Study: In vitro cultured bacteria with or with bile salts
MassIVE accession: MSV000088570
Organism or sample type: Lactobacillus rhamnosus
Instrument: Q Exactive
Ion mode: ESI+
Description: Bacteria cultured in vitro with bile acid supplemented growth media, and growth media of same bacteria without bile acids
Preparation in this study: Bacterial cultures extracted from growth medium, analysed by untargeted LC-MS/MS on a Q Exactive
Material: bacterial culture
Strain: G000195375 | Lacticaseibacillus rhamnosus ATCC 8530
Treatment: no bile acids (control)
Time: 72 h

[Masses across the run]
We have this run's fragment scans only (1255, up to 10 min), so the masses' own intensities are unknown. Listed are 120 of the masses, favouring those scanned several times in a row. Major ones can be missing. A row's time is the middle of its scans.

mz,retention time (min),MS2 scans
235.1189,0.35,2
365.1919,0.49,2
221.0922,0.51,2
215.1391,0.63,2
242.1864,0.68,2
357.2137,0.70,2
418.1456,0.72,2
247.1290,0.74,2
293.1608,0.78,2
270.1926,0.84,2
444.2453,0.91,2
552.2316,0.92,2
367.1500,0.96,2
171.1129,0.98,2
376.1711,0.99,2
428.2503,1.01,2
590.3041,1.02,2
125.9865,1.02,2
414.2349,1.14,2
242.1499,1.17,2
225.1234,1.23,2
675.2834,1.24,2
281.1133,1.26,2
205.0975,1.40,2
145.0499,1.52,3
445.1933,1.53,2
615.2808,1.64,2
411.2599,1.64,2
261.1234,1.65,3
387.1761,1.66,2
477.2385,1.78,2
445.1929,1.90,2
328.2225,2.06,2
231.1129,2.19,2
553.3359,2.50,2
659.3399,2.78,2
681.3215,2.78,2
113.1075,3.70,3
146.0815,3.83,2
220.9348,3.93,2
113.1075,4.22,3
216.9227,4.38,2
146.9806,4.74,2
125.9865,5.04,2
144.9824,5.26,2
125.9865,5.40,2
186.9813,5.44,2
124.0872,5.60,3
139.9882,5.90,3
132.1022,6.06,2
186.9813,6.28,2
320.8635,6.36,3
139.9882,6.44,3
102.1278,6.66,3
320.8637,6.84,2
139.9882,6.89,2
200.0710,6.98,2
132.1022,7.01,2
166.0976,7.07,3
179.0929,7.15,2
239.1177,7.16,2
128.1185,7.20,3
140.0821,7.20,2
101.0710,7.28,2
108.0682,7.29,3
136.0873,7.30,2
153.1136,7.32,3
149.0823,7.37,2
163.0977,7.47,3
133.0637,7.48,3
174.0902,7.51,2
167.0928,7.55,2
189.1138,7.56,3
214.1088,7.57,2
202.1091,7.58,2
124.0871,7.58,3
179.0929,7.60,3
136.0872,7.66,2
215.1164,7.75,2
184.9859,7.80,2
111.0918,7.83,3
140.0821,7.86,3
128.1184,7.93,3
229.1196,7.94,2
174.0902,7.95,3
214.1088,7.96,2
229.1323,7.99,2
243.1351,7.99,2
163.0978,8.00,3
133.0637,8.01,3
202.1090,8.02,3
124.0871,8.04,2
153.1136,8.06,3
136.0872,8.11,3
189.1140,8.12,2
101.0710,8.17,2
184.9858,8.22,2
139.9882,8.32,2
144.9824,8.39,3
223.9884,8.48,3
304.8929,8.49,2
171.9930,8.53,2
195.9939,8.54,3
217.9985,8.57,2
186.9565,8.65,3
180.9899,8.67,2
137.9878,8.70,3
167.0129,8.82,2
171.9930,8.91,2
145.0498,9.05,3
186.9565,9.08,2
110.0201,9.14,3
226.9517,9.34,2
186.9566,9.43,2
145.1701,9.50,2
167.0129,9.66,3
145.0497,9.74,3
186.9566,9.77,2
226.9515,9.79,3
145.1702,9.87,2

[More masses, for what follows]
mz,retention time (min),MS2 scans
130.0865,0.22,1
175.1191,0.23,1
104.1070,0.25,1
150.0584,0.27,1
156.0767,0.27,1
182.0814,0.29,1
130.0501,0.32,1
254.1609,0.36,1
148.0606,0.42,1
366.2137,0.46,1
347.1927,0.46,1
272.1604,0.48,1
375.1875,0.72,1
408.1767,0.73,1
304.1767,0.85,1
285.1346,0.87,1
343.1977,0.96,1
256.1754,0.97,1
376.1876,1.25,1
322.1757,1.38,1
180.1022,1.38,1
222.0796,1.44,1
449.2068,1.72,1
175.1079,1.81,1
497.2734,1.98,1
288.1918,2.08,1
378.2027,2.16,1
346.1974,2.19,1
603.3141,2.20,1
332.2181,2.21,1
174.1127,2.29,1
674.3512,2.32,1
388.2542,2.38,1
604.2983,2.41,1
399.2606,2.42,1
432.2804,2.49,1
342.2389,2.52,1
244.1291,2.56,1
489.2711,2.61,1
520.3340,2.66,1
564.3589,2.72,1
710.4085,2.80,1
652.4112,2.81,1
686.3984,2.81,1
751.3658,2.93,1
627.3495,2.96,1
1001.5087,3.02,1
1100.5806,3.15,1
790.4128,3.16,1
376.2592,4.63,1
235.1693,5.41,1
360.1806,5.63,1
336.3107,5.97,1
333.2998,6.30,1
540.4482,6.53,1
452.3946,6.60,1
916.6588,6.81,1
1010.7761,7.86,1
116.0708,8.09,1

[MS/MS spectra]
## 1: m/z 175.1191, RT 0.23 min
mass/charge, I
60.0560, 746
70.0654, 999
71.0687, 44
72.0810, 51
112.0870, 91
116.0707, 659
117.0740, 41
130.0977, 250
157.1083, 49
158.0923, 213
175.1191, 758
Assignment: Level 2: Arginine | C6H14N4O2 | [M+H]+ | NC(CCCNC(=N)N)C(=O)O. Belongs to Organic acids and derivatives > Carboxylic acids and derivatives.
Peak assignments: 70.0654 C4H8N+; 72.0810 C4H10N+; 112.0870 C5H10N3+ loss of CH5NO2; 116.0707 C5H10NO2+ loss of CH5N3; 130.0977 C5H12N3O+ loss of CH3NO; 157.1083 C6H13N4O+ loss of H2O; 158.0923 C6H12N3O2+ loss of NH3; 175.1191 C6H15N4O2+ (precursor)

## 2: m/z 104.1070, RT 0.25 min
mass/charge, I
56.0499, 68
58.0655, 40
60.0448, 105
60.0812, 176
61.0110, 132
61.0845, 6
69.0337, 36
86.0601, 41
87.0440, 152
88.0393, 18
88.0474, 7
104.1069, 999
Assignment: C5H14NO, seen as [M]+; assigned to Choline, C[N+](C)(C)CCO. (p = 0.93). Likely class: Organonitrogen compounds.
Possible structures for C5H14NO [M]+ (probability): 0.93 Choline, C[N+](C)(C)CCO; 0.07 something else
Peak assignments: 56.0499 C3H6N+; 58.0655 C3H8N+ dimethyliminium; 60.0448 C2H6NO+ loss of C3H8; 60.0812 C3H10N+ protonated trimethylamine; 104.1069 C5H14NO+ (precursor)

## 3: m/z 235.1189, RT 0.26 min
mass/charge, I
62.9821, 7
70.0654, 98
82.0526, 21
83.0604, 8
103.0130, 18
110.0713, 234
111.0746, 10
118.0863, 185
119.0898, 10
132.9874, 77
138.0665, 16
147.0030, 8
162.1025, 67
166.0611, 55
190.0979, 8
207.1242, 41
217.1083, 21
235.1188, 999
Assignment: C11H14N4O2, [M+H]+: Cyclo(his-pro) or an isomer (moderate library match). c1(CC2NC(=O)C3CCCN3C2=O)cnc[nH]1. Belongs to Organic acids and derivatives > Carboxylic acids and derivatives.
Peak assignments: 70.0654 C4H8N+; 110.0713 C5H8N3+; 138.0665 C6H8N3O+ loss of C5H7NO; 162.1025 C9H12N3+ loss of C2H3NO2; 166.0611 C7H8N3O2+ loss of C4H7N; 190.0979 C10H12N3O+ loss of CH3NO; 207.1242 C10H15N4O+ loss of CO; 217.1083 C11H13N4O+ loss of H2O; 235.1188 C11H15N4O2+ (precursor)

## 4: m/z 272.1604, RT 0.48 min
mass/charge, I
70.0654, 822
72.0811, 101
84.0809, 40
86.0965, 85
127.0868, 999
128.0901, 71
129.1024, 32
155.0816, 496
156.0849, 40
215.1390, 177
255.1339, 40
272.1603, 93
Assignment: Tentatively Gly-Pro-Val, CC(C)C(NC(=O)C1CCCN1C(=O)CN)C(=O)O or a related isomer (C12H21N3O4, [M+H]+). (p = 0.68). Likely class: Polypeptides.
Peak assignments: 70.0654 C4H8N+; 72.0811 C4H10N+; 84.0809 C5H10N+; 86.0965 C5H12N+; 127.0868 C6H11N2O+; 155.0816 C7H11N2O2+; 215.1390 C10H19N2O3+ loss of C2H3NO; 272.1603 C12H22N3O4+ (precursor)

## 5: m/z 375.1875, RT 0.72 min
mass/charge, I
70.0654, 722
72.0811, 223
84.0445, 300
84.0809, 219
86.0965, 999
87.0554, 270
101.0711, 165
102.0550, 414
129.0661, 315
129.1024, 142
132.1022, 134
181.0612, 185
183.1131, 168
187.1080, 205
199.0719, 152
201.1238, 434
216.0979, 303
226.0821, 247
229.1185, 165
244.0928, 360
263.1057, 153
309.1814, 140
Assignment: Tentatively Asn-Glu-Ile, CCC(C)C(NC(=O)C(CCC(=O)O)NC(=O)C(N)CC(N)=O)C(=O)O or a related isomer (C15H26N4O7, [M+H]+). A better scan would help confirm this. (p = 0.51).
Peak assignments: 70.0654 C4H8N+; 72.0811 C4H10N+; 84.0445 C4H6NO+; 84.0809 C5H10N+; 86.0965 C5H12N+; 87.0554 C3H7N2O+; 101.0711 C4H9N2O+; 102.0550 C4H8NO2+; 129.0661 C5H9N2O2+; 129.1024 C6H13N2O+; 132.1022 C6H14NO2+; 181.0612 C8H9N2O3+; 183.1131 C9H15N2O2+; 187.1080 C8H15N2O3+; 199.0719 C8H11N2O4+; 201.1238 C9H17N2O3+; 216.0979 C8H14N3O4+; 226.0821 C9H12N3O4+; 229.1185 C10H17N2O4+; 244.0928 C9H14N3O5+

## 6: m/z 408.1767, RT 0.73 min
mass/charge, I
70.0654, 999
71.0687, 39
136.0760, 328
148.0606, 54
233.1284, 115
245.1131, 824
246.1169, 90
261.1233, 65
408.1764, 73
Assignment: Likely Tyr-Pro-Glu, NC(Cc1ccc(O)cc1)C(=O)N1CCCC1C(=O)NC(CCC(=O)O)C(=O)O or a close isomer (C19H25N3O7, [M+H]+). (p = 0.77). Likely class: Polypeptides.
Peak assignments: 70.0654 C4H8N+; 136.0760 C8H10NO+; 148.0606 C5H10NO4+; 233.1284 C13H17N2O2+; 245.1131 C10H17N2O5+; 261.1233 C14H17N2O3+; 408.1764 C19H26N3O7+ (precursor)

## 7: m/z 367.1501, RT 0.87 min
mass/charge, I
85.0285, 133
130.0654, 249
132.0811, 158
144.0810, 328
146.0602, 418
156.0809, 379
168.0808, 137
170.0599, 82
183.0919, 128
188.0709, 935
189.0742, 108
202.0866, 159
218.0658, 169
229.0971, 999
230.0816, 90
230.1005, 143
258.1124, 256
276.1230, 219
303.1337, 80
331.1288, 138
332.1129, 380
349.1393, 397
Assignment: [M+H]+ of C17H22N2O7. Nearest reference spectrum 1-beta-D-Glucopyranosyl-L-tryptophan, NC(Cc1cn(C2OC(CO)C(O)C(O)C2O)c2ccccc12)C(=O)O; the fit is partial, so an isomer is as likely. Class: Nucleosides, nucleotides, and analogues / Nucleoside and nucleotide analogues.
Peak assignments: 85.0285 C4H5O2+; 130.0654 C9H8N+; 132.0811 C9H10N+; 144.0810 C10H10N+; 146.0602 C9H8NO+; 156.0809 C11H10N+; 168.0808 C12H10N+; 170.0599 C11H8NO+; 183.0919 C12H11N2+; 188.0709 C11H10NO2+; 202.0866 C12H12NO2+; 218.0658 C8H12NO6+; 229.0971 C13H13N2O2+; 230.0816 C13H12NO3+; 258.1124 C15H16NO3+; 276.1230 C15H18NO4+ loss of C2H5NO3; 303.1337 C16H19N2O4+ loss of CH2O2 + H2O; 332.1129 C17H18NO6+ loss of H2O + NH3

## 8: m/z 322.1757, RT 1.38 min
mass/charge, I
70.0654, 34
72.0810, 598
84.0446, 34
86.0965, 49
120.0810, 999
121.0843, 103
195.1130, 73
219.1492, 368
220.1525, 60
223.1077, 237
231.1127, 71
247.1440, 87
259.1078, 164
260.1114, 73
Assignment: Likely Val-Phe-Gly, CC(C)C(N)C(=O)NC(Cc1ccccc1)C(=O)NCC(=O)O or a close isomer (C16H23N3O4, [M+H]+). (p = 0.72). Likely class: Polypeptides.
Peak assignments: 72.0810 C4H10N+; 86.0965 C5H12N+; 120.0810 C8H10N+; 195.1130 C10H15N2O2+; 219.1492 C13H19N2O+; 223.1077 C11H15N2O3+ loss of C5H9NO; 231.1127 C13H15N2O2+ loss of C3H9NO2; 247.1440 C14H19N2O2+ loss of C2H5NO2; 259.1078 C14H15N2O3+

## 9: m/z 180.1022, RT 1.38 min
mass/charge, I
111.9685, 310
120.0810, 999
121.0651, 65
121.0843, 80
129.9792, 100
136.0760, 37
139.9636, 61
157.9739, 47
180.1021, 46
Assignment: C10H13NO2, seen as [M+H]+; assigned to Methyl l-phenylalaninate, COC(=O)C(N)Cc1ccccc1. (p = 0.98). Likely class: Carboxylic acids and derivatives.
Possible structures for C10H13NO2 [M+H]+ (probability): 0.98 Methyl l-phenylalaninate, COC(=O)C(N)Cc1ccccc1; 0.02 something else
Peak assignments: 120.0810 C8H10N+ phenylalanine immonium; 121.0651 C8H9O+ loss of C2H5NO; 180.1021 C10H14NO2+ (precursor)

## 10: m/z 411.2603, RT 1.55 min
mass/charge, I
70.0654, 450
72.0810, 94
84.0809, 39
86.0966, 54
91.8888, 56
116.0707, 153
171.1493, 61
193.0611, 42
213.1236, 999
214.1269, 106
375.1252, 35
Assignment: Likely CC(C)C(N)C(=O)NC(C(=O)N1CCCC1C(=O)N1CCCC1C(=O)O)C(C)C or a close isomer (C20H34N4O5, [M+H]+). (p = 0.75). Likely class: Polypeptides.
Peak assignments: 70.0654 C4H8N+; 72.0810 C4H10N+; 86.0966 C5H12N+; 116.0707 C5H10NO2+; 171.1493 C9H19N2O+; 193.0611 C9H9N2O3+; 213.1236 C10H17N2O3+

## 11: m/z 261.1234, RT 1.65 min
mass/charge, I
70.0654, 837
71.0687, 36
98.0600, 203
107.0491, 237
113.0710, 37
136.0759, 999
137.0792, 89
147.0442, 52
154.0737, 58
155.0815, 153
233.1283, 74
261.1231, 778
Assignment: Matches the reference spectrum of cyclo(tyrosyl-prolyl). Formula C14H16N2O3, ion [M+H]+, structure O=C1C(Cc2ccc(O)cc2)N=C(O)C2CCCN12. Belongs to Carboxylic acids and derivatives.
Peak assignments: 70.0654 C4H8N+ pyrrolinium (proline/pyrrolidine immonium); 98.0600 C5H8NO+; 107.0491 C7H7O+ hydroxybenzyl; 113.0710 C5H9N2O+; 136.0759 C8H10NO+ tyrosine immonium; 147.0442 C9H7O2+; 155.0815 C7H11N2O2+; 233.1283 C13H17N2O2+ loss of CO; 261.1231 C14H17N2O3+ (precursor)

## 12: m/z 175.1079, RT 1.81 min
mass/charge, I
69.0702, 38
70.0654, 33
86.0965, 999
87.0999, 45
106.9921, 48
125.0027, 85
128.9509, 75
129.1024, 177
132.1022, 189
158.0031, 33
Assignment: Tentatively 2-(carbamoylamino)-3-methylpentanoic acid, CCC(C)C(NC(N)=O)C(=O)O or a related isomer (C7H14N2O3, [M+H]+). (p = 0.51). Likely class: Carboxylic acids and derivatives.
Possible structures for C7H14N2O3 [M+H]+ (probability): 0.40 2-(carbamoylamino)-3-methylpentanoic acid, CCC(C)C(NC(N)=O)C(=O)O; 0.04 CC(C)CC(NC(N)=O)C(=O)O; 0.56 something else
Peak assignments: 86.0965 C5H12N+ loss of C2H3NO3; 129.1024 C6H13N2O+ loss of CH2O2; 132.1022 C6H14NO2+ loss of HNCO

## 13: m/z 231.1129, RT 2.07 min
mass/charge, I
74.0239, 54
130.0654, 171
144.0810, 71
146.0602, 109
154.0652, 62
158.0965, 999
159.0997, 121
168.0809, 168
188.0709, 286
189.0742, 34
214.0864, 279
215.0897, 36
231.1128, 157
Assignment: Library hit: Tetrahydroharman-3-carboxylic acid; C13H14N2O2; [M+H]+; CC1NC(C(=O)O)Cc2c1[nH]c1ccccc21. Belongs to Alkaloids and derivatives / Harmala alkaloids.
Peak assignments: 74.0239 C2H4NO2+; 130.0654 C9H8N+ indolylmethyl (quinolinium); 144.0810 C10H10N+ loss of C3H5NO2; 146.0602 C9H8NO+ loss of C4H7NO; 154.0652 C11H8N+ loss of C2H7NO2; 158.0965 C11H12N+ loss of C2H3NO2; 168.0809 C12H10N+ loss of CH5NO2; 188.0709 C11H10NO2+ loss of C2H5N; 214.0864 C13H12NO2+ loss of NH3; 231.1128 C13H15N2O2+ (precursor)

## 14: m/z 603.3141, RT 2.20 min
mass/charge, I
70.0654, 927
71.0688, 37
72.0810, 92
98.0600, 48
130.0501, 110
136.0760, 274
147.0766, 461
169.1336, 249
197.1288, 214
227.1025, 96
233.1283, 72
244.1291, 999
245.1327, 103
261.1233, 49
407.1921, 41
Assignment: Likely CC(C)C(N)C(=O)N1CCCC1C(=O)NC(Cc1ccc(O)cc1)C(=O)N1CCCC1C(=O)NC(CCC(N)=O)C(=O)O or a close isomer (C29H42N6O8, [M+H]+). (p = 0.79). Likely class: Polypeptides.
Peak assignments: 70.0654 C4H8N+; 72.0810 C4H10N+; 98.0600 C5H8NO+; 130.0501 C5H8NO3+; 136.0760 C8H10NO+; 147.0766 C5H11N2O3+; 169.1336 C9H17N2O+; 197.1288 C10H17N2O2+; 227.1025 C10H15N2O4+; 233.1283 C13H17N2O2+; 244.1291 C10H18N3O4+; 261.1233 C14H17N2O3+; 407.1921 C19H27N4O6+

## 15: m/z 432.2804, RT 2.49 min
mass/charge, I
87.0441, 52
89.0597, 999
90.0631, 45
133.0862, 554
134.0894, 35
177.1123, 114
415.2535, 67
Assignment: [M+NH4]+ of C18H38O10, probably Nonaethylene glycol, OCCOCCOCCOCCOCCOCCOCCOCCOCCO. (p = 0.88). Likely class: Organooxygen compounds.
Possible structures for C18H38O10 [M+NH4]+ (probability): 0.88 Nonaethylene glycol, OCCOCCOCCOCCOCCOCCOCCOCCOCCO; 0.12 something else
Peak assignments: 87.0441 C4H7O2+; 89.0597 C4H9O2+; 133.0862 C6H13O3+; 177.1123 C8H17O4+; 415.2535 C18H39O10+ loss of NH3

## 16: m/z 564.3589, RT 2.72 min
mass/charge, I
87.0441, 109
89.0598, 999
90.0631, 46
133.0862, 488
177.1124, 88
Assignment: Level 3: C24H50O13 | [M+NH4]+ | dodecaethylene glycol or isomer | OCCOCCOCCOCCOCCOCCOCCOCCOCCOCCOCCOCCO. (Organic oxygen compounds > Organooxygen compounds).
Peak assignments: 87.0441 C4H7O2+; 89.0598 C4H9O2+; 133.0862 C6H13O3+; 177.1124 C8H17O4+

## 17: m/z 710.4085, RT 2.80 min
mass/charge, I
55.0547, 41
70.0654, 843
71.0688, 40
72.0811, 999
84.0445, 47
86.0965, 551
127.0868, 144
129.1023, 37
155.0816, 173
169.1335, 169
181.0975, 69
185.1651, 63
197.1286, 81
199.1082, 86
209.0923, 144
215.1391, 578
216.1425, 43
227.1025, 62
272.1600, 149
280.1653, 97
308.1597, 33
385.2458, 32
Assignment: Likely CC(C)CC(NC(=O)C(NC(=O)C1CCCN1C(=O)C(N)CCC(=O)O)C(C)C)C(=O)NCC(=O)N1CCCC1C(=O)NC(C(=O)O)C(C)C or a close isomer (C33H55N7O10, [M+H]+). (p = 0.73).
Peak assignments: 55.0547 C4H7+; 70.0654 C4H8N+; 72.0811 C4H10N+; 84.0445 C4H6NO+; 86.0965 C5H12N+; 127.0868 C6H11N2O+; 155.0816 C7H11N2O2+; 169.1335 C9H17N2O+; 181.0975 C9H13N2O2+; 185.1651 C10H21N2O+; 197.1286 C10H17N2O2+; 199.1082 C9H15N2O3+; 209.0923 C10H13N2O3+; 215.1391 C10H19N2O3+; 227.1025 C10H15N2O4+; 272.1600 C12H22N3O4+; 280.1653 C14H22N3O3+

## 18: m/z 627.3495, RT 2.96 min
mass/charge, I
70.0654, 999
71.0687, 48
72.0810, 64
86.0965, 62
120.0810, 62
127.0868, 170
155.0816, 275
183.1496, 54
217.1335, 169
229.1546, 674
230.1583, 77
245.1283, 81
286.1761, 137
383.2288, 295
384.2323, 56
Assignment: Likely Isoleucine, L-prolyl-phenylalanyl-prolylglycyl-prolyl-, CCC(C)C(NC(=O)C1CCCN1C(=O)CNC(=O)C1CCCN1C(=O)C(Cc1ccccc1)NC(=O)C1CCCN1)C(=O)O or a close isomer (C32H46N6O7, [M+H]+). (p = 0.74). Likely class: Polypeptides.
Peak assignments: 70.0654 C4H8N+; 72.0810 C4H10N+; 86.0965 C5H12N+; 120.0810 C8H10N+; 127.0868 C6H11N2O+; 155.0816 C7H11N2O2+; 183.1496 C10H19N2O+; 217.1335 C13H17N2O+; 229.1546 C11H21N2O3+; 245.1283 C14H17N2O2+; 286.1761 C13H24N3O4+; 383.2288 C18H31N4O5+

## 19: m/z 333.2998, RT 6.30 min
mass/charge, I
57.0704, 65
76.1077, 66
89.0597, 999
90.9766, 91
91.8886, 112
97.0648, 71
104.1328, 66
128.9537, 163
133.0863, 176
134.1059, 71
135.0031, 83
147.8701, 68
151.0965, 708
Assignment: Tentatively 2-[2-(2-tridecoxyethoxy)ethoxy]ethanol, CCCCCCCCCCCCCOCCOCCOCCO or a related isomer (C19H40O4, [M+H]+). (p = 0.69). Likely class: Organooxygen compounds.
Peak assignments: 57.0704 C4H9+; 97.0648 C6H9O+; 151.0965 C6H15O4+

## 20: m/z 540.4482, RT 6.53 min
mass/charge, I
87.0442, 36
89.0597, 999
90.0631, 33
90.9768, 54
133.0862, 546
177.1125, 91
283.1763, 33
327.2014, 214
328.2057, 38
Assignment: Tentatively CCCCCCCCCCCCCCOCCOCCOCCOCCOCCOCCOCCO or a related isomer (C28H58O8, [M+NH4]+). (p = 0.59). Likely class: Organooxygen compounds.
Peak assignments: 327.2014 C14H31O8+

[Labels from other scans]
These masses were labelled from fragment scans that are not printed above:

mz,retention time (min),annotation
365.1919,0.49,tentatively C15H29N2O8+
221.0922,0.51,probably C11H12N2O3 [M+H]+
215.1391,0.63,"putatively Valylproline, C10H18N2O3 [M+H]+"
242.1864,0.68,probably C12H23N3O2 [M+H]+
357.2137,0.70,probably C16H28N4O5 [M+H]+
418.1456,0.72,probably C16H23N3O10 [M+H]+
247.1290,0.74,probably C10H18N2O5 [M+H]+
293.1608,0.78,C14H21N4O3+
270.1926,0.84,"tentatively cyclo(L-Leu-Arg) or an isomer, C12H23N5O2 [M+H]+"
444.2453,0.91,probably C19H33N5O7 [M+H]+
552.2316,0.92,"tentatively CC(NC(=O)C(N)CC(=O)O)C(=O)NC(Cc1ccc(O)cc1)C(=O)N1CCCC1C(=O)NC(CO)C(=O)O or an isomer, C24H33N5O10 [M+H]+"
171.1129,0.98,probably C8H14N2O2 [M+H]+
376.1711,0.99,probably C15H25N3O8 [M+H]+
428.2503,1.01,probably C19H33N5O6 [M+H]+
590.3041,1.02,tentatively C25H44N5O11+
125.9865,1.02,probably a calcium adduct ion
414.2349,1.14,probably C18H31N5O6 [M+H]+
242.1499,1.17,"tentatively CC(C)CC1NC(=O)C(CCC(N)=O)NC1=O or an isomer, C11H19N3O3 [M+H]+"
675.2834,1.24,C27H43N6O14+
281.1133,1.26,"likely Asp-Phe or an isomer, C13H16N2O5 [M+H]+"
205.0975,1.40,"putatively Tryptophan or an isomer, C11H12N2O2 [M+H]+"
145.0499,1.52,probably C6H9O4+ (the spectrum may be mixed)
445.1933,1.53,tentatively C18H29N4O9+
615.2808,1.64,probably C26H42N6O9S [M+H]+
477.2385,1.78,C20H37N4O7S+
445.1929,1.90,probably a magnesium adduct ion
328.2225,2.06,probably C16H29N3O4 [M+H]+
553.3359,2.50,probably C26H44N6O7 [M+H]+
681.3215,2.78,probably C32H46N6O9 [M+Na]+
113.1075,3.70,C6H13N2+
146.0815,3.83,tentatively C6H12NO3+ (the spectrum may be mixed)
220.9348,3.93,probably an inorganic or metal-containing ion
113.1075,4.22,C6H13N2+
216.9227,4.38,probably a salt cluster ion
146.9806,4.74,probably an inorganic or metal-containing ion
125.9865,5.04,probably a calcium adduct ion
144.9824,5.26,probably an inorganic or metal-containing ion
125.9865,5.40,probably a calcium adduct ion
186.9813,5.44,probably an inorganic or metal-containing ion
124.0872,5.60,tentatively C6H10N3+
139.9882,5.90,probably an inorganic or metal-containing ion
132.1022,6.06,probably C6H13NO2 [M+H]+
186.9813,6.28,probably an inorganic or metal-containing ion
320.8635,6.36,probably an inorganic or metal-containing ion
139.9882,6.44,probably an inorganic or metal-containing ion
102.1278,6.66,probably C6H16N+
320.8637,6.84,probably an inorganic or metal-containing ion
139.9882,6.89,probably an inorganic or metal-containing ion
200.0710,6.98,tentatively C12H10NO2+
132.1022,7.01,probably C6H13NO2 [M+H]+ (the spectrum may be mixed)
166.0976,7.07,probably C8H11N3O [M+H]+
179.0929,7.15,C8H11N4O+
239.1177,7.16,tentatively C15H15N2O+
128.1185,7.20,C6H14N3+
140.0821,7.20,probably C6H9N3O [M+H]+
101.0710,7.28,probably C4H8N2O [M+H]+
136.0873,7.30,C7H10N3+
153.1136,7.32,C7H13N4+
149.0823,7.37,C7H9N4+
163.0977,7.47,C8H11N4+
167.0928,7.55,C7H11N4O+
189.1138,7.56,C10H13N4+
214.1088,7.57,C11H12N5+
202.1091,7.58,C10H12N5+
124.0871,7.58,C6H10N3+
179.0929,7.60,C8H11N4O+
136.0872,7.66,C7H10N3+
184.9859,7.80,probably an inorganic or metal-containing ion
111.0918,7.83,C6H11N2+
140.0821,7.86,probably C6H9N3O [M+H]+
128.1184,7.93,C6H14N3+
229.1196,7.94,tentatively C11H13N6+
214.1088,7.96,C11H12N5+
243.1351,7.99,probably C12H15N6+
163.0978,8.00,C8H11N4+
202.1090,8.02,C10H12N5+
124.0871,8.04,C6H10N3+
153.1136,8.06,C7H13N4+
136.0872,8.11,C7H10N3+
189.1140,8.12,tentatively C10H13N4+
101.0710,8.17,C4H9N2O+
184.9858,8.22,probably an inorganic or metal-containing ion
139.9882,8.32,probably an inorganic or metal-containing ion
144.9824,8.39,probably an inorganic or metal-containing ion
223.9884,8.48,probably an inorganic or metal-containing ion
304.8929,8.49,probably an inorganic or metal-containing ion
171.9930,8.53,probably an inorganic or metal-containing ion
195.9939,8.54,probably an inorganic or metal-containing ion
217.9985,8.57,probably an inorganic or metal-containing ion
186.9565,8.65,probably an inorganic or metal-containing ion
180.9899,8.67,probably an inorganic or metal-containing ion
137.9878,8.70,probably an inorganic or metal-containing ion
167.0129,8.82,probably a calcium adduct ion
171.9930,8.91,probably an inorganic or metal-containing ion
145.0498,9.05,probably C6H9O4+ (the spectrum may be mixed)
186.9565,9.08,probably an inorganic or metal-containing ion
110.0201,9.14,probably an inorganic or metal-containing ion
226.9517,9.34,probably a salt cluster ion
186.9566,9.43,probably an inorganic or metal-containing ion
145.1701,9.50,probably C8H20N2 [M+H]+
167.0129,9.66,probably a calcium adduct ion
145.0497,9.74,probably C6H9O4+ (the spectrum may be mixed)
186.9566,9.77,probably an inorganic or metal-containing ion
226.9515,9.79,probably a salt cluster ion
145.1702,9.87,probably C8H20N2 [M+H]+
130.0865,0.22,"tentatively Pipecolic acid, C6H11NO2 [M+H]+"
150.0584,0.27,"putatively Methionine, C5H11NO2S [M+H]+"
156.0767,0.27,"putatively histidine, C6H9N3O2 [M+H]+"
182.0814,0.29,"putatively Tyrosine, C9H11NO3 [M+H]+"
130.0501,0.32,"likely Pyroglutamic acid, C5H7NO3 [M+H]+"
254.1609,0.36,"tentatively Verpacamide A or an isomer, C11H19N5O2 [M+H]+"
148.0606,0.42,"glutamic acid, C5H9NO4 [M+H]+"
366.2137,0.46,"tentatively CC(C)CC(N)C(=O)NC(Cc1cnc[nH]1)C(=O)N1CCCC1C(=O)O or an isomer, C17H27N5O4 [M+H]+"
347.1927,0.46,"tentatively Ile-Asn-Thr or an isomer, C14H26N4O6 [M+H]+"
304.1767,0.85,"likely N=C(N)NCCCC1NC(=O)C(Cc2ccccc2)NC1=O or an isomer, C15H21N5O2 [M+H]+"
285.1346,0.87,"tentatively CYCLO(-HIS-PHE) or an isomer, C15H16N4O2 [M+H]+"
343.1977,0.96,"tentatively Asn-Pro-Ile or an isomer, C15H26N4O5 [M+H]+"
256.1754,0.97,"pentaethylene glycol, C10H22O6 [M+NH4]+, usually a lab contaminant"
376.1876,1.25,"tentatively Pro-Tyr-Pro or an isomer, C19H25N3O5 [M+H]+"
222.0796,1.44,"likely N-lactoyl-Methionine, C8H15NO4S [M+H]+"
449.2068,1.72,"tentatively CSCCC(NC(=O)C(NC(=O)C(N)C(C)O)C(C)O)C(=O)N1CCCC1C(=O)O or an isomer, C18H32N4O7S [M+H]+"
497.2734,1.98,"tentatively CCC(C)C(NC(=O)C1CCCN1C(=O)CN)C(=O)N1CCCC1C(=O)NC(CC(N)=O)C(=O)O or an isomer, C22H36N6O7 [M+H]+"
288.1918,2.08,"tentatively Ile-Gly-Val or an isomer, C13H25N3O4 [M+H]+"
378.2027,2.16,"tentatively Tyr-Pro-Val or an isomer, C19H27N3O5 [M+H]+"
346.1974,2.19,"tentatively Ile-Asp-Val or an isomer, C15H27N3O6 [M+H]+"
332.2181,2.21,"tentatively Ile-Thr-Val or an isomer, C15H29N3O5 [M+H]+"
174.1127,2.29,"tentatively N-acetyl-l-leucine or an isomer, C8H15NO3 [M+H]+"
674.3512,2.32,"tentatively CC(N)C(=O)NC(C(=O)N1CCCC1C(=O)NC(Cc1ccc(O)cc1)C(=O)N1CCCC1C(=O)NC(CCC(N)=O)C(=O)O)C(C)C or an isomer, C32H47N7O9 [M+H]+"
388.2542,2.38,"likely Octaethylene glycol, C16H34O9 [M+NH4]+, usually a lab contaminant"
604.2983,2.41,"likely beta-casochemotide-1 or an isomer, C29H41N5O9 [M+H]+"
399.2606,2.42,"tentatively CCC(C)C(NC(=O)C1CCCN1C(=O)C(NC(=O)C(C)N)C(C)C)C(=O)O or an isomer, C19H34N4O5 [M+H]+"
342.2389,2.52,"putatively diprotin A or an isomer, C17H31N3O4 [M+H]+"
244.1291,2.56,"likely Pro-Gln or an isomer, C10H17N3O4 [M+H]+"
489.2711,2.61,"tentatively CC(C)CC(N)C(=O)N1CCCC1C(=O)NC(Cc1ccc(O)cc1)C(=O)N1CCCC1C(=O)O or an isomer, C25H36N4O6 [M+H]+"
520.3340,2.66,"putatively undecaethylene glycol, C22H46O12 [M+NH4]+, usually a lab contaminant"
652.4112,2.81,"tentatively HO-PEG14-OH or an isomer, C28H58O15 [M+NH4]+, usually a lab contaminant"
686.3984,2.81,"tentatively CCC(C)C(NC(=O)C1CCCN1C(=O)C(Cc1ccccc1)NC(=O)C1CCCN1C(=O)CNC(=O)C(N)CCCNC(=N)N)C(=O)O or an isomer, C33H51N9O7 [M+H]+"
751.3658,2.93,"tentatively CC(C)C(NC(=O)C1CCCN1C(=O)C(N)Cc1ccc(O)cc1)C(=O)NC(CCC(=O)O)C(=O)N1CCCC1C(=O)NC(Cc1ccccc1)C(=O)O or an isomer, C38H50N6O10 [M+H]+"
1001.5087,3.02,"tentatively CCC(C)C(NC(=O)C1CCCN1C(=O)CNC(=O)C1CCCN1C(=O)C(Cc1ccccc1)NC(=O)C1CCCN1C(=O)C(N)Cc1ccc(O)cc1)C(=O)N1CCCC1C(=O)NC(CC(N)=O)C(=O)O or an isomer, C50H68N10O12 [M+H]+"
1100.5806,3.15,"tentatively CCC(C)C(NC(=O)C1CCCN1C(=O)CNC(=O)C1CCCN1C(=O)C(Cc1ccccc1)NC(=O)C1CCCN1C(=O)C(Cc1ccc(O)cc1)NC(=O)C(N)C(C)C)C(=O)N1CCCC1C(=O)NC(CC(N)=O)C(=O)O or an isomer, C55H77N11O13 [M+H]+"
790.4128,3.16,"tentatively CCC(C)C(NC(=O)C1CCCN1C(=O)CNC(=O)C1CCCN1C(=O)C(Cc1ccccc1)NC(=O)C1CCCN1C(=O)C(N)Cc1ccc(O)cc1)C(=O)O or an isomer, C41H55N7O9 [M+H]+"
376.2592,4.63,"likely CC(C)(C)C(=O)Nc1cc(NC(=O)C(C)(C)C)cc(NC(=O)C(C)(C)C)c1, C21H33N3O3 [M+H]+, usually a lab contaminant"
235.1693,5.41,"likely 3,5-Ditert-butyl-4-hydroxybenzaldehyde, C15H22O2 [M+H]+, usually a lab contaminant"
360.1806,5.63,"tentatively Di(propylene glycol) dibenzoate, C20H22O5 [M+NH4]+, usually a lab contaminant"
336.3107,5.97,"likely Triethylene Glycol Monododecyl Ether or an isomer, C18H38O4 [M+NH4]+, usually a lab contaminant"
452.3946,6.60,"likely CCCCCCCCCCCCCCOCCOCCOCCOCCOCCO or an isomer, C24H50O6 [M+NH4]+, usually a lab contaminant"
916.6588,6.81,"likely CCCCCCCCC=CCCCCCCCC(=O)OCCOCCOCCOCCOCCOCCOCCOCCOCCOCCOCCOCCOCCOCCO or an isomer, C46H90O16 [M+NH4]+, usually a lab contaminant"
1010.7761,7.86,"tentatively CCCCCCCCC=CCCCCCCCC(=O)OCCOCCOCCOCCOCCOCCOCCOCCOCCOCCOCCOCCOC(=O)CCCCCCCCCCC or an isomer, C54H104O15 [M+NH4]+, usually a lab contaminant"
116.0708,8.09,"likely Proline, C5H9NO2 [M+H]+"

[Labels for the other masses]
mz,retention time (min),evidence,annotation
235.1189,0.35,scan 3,"tentatively Cyclo(his-pro) or an isomer, C11H14N4O2 [M+H]+"
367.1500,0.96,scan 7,"tentatively 1-beta-D-Glucopyranosyl-L-tryptophan or an isomer, C17H22N2O7 [M+H]+"
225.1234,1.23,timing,probably [M+H-NH3]+ of the molecule that gives 242.1499 (tentatively CC(C)CC1NC(=O)C(CCC(N)=O)NC1=O or an isomer)
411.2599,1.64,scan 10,"likely CC(C)C(N)C(=O)NC(C(=O)N1CCCC1C(=O)N1CCCC1C(=O)O)C(C)C or an isomer, C20H34N4O5 [M+H]+"
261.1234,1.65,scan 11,"putatively cyclo(tyrosyl-prolyl), C14H16N2O3 [M+H]+"
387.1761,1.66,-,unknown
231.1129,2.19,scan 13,"putatively Tetrahydroharman-3-carboxylic acid, C13H14N2O2 [M+H]+"
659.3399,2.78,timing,probably [M+H]+ of the molecule that gives 681.3215 (C32H46N6O9)
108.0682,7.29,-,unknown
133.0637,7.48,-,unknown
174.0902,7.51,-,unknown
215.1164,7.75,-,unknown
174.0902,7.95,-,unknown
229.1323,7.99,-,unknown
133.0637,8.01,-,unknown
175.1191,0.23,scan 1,"putatively Arginine, C6H14N4O2 [M+H]+"
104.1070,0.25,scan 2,"Choline, C5H14NO [M]+"
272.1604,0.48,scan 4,"tentatively Gly-Pro-Val or an isomer, C12H21N3O4 [M+H]+"
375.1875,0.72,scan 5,"tentatively Asn-Glu-Ile or an isomer, C15H26N4O7 [M+H]+"
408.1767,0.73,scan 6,"likely Tyr-Pro-Glu or an isomer, C19H25N3O7 [M+H]+"
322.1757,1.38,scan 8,"likely Val-Phe-Gly or an isomer, C16H23N3O4 [M+H]+"
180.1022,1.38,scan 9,"Methyl l-phenylalaninate, C10H13NO2 [M+H]+"
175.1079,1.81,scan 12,"tentatively 2-(carbamoylamino)-3-methylpentanoic acid or an isomer, C7H14N2O3 [M+H]+"
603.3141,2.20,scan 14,"likely CC(C)C(N)C(=O)N1CCCC1C(=O)NC(Cc1ccc(O)cc1)C(=O)N1CCCC1C(=O)NC(CCC(N)=O)C(=O)O or an isomer, C29H42N6O8 [M+H]+"
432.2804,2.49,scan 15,"likely Nonaethylene glycol, C18H38O10 [M+NH4]+, usually a lab contaminant"
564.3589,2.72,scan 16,"tentatively dodecaethylene glycol or an isomer, C24H50O13 [M+NH4]+, usually a lab contaminant"
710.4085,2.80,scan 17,"likely CC(C)CC(NC(=O)C(NC(=O)C1CCCN1C(=O)C(N)CCC(=O)O)C(C)C)C(=O)NCC(=O)N1CCCC1C(=O)NC(C(=O)O)C(C)C or an isomer, C33H55N7O10 [M+H]+"
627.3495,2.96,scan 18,"likely Isoleucine, L-prolyl-phenylalanyl-prolylglycyl-prolyl- or an isomer, C32H46N6O7 [M+H]+"
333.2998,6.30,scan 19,"tentatively 2-[2-(2-tridecoxyethoxy)ethoxy]ethanol or an isomer, C19H40O4 [M+H]+, usually a lab contaminant"
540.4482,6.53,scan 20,"tentatively CCCCCCCCCCCCCCOCCOCCOCCOCCOCCOCCOCCO or an isomer, C28H58O8 [M+NH4]+, usually a lab contaminant"

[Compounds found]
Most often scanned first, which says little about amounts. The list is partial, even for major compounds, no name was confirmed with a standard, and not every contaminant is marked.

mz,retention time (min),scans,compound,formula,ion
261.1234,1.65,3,putatively cyclo(tyrosyl-prolyl),C14H16N2O3,[M+H]+
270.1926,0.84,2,tentatively cyclo(L-Leu-Arg) or an isomer,C12H23N5O2,[M+H]+
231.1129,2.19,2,putatively Tetrahydroharman-3-carboxylic acid,C13H14N2O2,[M+H]+
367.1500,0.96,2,tentatively 1-beta-D-Glucopyranosyl-L-tryptophan or an isomer,C17H22N2O7,[M+H]+
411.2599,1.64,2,likely CC(C)C(N)C(=O)NC(C(=O)N1CCCC1C(=O)N1CCCC1C(=O)O)C(C)C or an isomer,C20H34N4O5,[M+H]+
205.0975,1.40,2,putatively Tryptophan or an isomer,C11H12N2O2,[M+H]+
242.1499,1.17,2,tentatively CC(C)CC1NC(=O)C(CCC(N)=O)NC1=O or an isomer,C11H19N3O3,[M+H]+
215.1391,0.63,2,putatively Valylproline,C10H18N2O3,[M+H]+
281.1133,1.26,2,likely Asp-Phe or an isomer,C13H16N2O5,[M+H]+
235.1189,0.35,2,tentatively Cyclo(his-pro) or an isomer,C11H14N4O2,[M+H]+
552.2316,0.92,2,tentatively CC(NC(=O)C(N)CC(=O)O)C(=O)NC(Cc1ccc(O)cc1)C(=O)N1CCCC1C(=O)NC(CO)C(=O)O or an isomer,C24H33N5O10,[M+H]+
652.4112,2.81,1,"tentatively HO-PEG14-OH or an isomer, usually a lab contaminant",C28H58O15,[M+NH4]+
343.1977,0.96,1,tentatively Asn-Pro-Ile or an isomer,C15H26N4O5,[M+H]+
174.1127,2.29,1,tentatively N-acetyl-l-leucine or an isomer,C8H15NO3,[M+H]+
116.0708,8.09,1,likely Proline,C5H9NO2,[M+H]+
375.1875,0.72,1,tentatively Asn-Glu-Ile or an isomer,C15H26N4O7,[M+H]+
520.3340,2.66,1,"putatively undecaethylene glycol, usually a lab contaminant",C22H46O12,[M+NH4]+
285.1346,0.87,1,tentatively CYCLO(-HIS-PHE) or an isomer,C15H16N4O2,[M+H]+
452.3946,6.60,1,"likely CCCCCCCCCCCCCCOCCOCCOCCOCCOCCO or an isomer, usually a lab contaminant",C24H50O6,[M+NH4]+
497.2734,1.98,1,tentatively CCC(C)C(NC(=O)C1CCCN1C(=O)CN)C(=O)N1CCCC1C(=O)NC(CC(N)=O)C(=O)O or an isomer,C22H36N6O7,[M+H]+
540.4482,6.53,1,"tentatively CCCCCCCCCCCCCCOCCOCCOCCOCCOCCOCCOCCO or an isomer, usually a lab contaminant",C28H58O8,[M+NH4]+
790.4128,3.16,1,tentatively CCC(C)C(NC(=O)C1CCCN1C(=O)CNC(=O)C1CCCN1C(=O)C(Cc1ccccc1)NC(=O)C1CCCN1C(=O)C(N)Cc1ccc(O)cc1)C(=O)O or an isomer,C41H55N7O9,[M+H]+
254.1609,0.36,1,tentatively Verpacamide A or an isomer,C11H19N5O2,[M+H]+
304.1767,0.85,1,likely N=C(N)NCCCC1NC(=O)C(Cc2ccccc2)NC1=O or an isomer,C15H21N5O2,[M+H]+
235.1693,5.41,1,"likely 3,5-Ditert-butyl-4-hydroxybenzaldehyde, usually a lab contaminant",C15H22O2,[M+H]+
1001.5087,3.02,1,tentatively CCC(C)C(NC(=O)C1CCCN1C(=O)CNC(=O)C1CCCN1C(=O)C(Cc1ccccc1)NC(=O)C1CCCN1C(=O)C(N)Cc1ccc(O)cc1)C(=O)N1CCCC1C(=O)NC(CC(N)=O)C(=O)O or an isomer,C50H68N10O12,[M+H]+
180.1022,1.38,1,Methyl l-phenylalaninate,C10H13NO2,[M+H]+
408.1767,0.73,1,likely Tyr-Pro-Glu or an isomer,C19H25N3O7,[M+H]+
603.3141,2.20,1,likely CC(C)C(N)C(=O)N1CCCC1C(=O)NC(Cc1ccc(O)cc1)C(=O)N1CCCC1C(=O)NC(CCC(N)=O)C(=O)O or an isomer,C29H42N6O8,[M+H]+
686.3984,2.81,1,tentatively CCC(C)C(NC(=O)C1CCCN1C(=O)C(Cc1ccccc1)NC(=O)C1CCCN1C(=O)CNC(=O)C(N)CCCNC(=N)N)C(=O)O or an isomer,C33H51N9O7,[M+H]+
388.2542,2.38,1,"likely Octaethylene glycol, usually a lab contaminant",C16H34O9,[M+NH4]+
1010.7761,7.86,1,"tentatively CCCCCCCCC=CCCCCCCCC(=O)OCCOCCOCCOCCOCCOCCOCCOCCOCCOCCOCCOCCOC(=O)CCCCCCCCCCC or an isomer, usually a lab contaminant",C54H104O15,[M+NH4]+
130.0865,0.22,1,tentatively Pipecolic acid,C6H11NO2,[M+H]+
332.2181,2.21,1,tentatively Ile-Thr-Val or an isomer,C15H29N3O5,[M+H]+
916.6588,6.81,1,"likely CCCCCCCCC=CCCCCCCCC(=O)OCCOCCOCCOCCOCCOCCOCCOCCOCCOCCOCCOCCOCCOCCO or an isomer, usually a lab contaminant",C46H90O16,[M+NH4]+
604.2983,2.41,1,likely beta-casochemotide-1 or an isomer,C29H41N5O9,[M+H]+
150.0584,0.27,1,putatively Methionine,C5H11NO2S,[M+H]+
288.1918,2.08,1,tentatively Ile-Gly-Val or an isomer,C13H25N3O4,[M+H]+
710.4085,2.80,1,likely CC(C)CC(NC(=O)C(NC(=O)C1CCCN1C(=O)C(N)CCC(=O)O)C(C)C)C(=O)NCC(=O)N1CCCC1C(=O)NC(C(=O)O)C(C)C or an isomer,C33H55N7O10,[M+H]+
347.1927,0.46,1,tentatively Ile-Asn-Thr or an isomer,C14H26N4O6,[M+H]+
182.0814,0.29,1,putatively Tyrosine,C9H11NO3,[M+H]+
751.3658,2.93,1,tentatively CC(C)C(NC(=O)C1CCCN1C(=O)C(N)Cc1ccc(O)cc1)C(=O)NC(CCC(=O)O)C(=O)N1CCCC1C(=O)NC(Cc1ccccc1)C(=O)O or an isomer,C38H50N6O10,[M+H]+
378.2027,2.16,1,tentatively Tyr-Pro-Val or an isomer,C19H27N3O5,[M+H]+
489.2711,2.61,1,tentatively CC(C)CC(N)C(=O)N1CCCC1C(=O)NC(Cc1ccc(O)cc1)C(=O)N1CCCC1C(=O)O or an isomer,C25H36N4O6,[M+H]+
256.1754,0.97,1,"pentaethylene glycol, usually a lab contaminant",C10H22O6,[M+NH4]+
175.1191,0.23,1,putatively Arginine,C6H14N4O2,[M+H]+
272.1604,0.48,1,tentatively Gly-Pro-Val or an isomer,C12H21N3O4,[M+H]+
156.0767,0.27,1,putatively histidine,C6H9N3O2,[M+H]+
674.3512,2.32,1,tentatively CC(N)C(=O)NC(C(=O)N1CCCC1C(=O)NC(Cc1ccc(O)cc1)C(=O)N1CCCC1C(=O)NC(CCC(N)=O)C(=O)O)C(C)C or an isomer,C32H47N7O9,[M+H]+
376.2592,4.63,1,"likely CC(C)(C)C(=O)Nc1cc(NC(=O)C(C)(C)C)cc(NC(=O)C(C)(C)C)c1, usually a lab contaminant",C21H33N3O3,[M+H]+
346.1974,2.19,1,tentatively Ile-Asp-Val or an isomer,C15H27N3O6,[M+H]+
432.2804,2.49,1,"likely Nonaethylene glycol, usually a lab contaminant",C18H38O10,[M+NH4]+
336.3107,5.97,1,"likely Triethylene Glycol Monododecyl Ether or an isomer, usually a lab contaminant",C18H38O4,[M+NH4]+
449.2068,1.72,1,tentatively CSCCC(NC(=O)C(NC(=O)C(N)C(C)O)C(C)O)C(=O)N1CCCC1C(=O)O or an isomer,C18H32N4O7S,[M+H]+
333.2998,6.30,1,"tentatively 2-[2-(2-tridecoxyethoxy)ethoxy]ethanol or an isomer, usually a lab contaminant",C19H40O4,[M+H]+
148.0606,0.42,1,glutamic acid,C5H9NO4,[M+H]+
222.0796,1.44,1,likely N-lactoyl-Methionine,C8H15NO4S,[M+H]+
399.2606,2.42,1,tentatively CCC(C)C(NC(=O)C1CCCN1C(=O)C(NC(=O)C(C)N)C(C)C)C(=O)O or an isomer,C19H34N4O5,[M+H]+
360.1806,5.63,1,"tentatively Di(propylene glycol) dibenzoate, usually a lab contaminant",C20H22O5,[M+NH4]+
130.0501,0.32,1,likely Pyroglutamic acid,C5H7NO3,[M+H]+
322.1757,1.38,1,likely Val-Phe-Gly or an isomer,C16H23N3O4,[M+H]+
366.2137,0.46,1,tentatively CC(C)CC(N)C(=O)NC(Cc1cnc[nH]1)C(=O)N1CCCC1C(=O)O or an isomer,C17H27N5O4,[M+H]+
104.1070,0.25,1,Choline,C5H14NO,[M]+
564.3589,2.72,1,"tentatively dodecaethylene glycol or an isomer, usually a lab contaminant",C24H50O13,[M+NH4]+
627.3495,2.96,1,"likely Isoleucine, L-prolyl-phenylalanyl-prolylglycyl-prolyl- or an isomer",C32H46N6O7,[M+H]+
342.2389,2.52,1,putatively diprotin A or an isomer,C17H31N3O4,[M+H]+
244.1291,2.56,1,likely Pro-Gln or an isomer,C10H17N3O4,[M+H]+
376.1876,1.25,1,tentatively Pro-Tyr-Pro or an isomer,C19H25N3O5,[M+H]+
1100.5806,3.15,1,tentatively CCC(C)C(NC(=O)C1CCCN1C(=O)CNC(=O)C1CCCN1C(=O)C(Cc1ccccc1)NC(=O)C1CCCN1C(=O)C(Cc1ccc(O)cc1)NC(=O)C(N)C(C)C)C(=O)N1CCCC1C(=O)NC(CC(N)=O)C(=O)O or an isomer,C55H77N11O13,[M+H]+
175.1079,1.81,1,tentatively 2-(carbamoylamino)-3-methylpentanoic acid or an isomer,C7H14N2O3,[M+H]+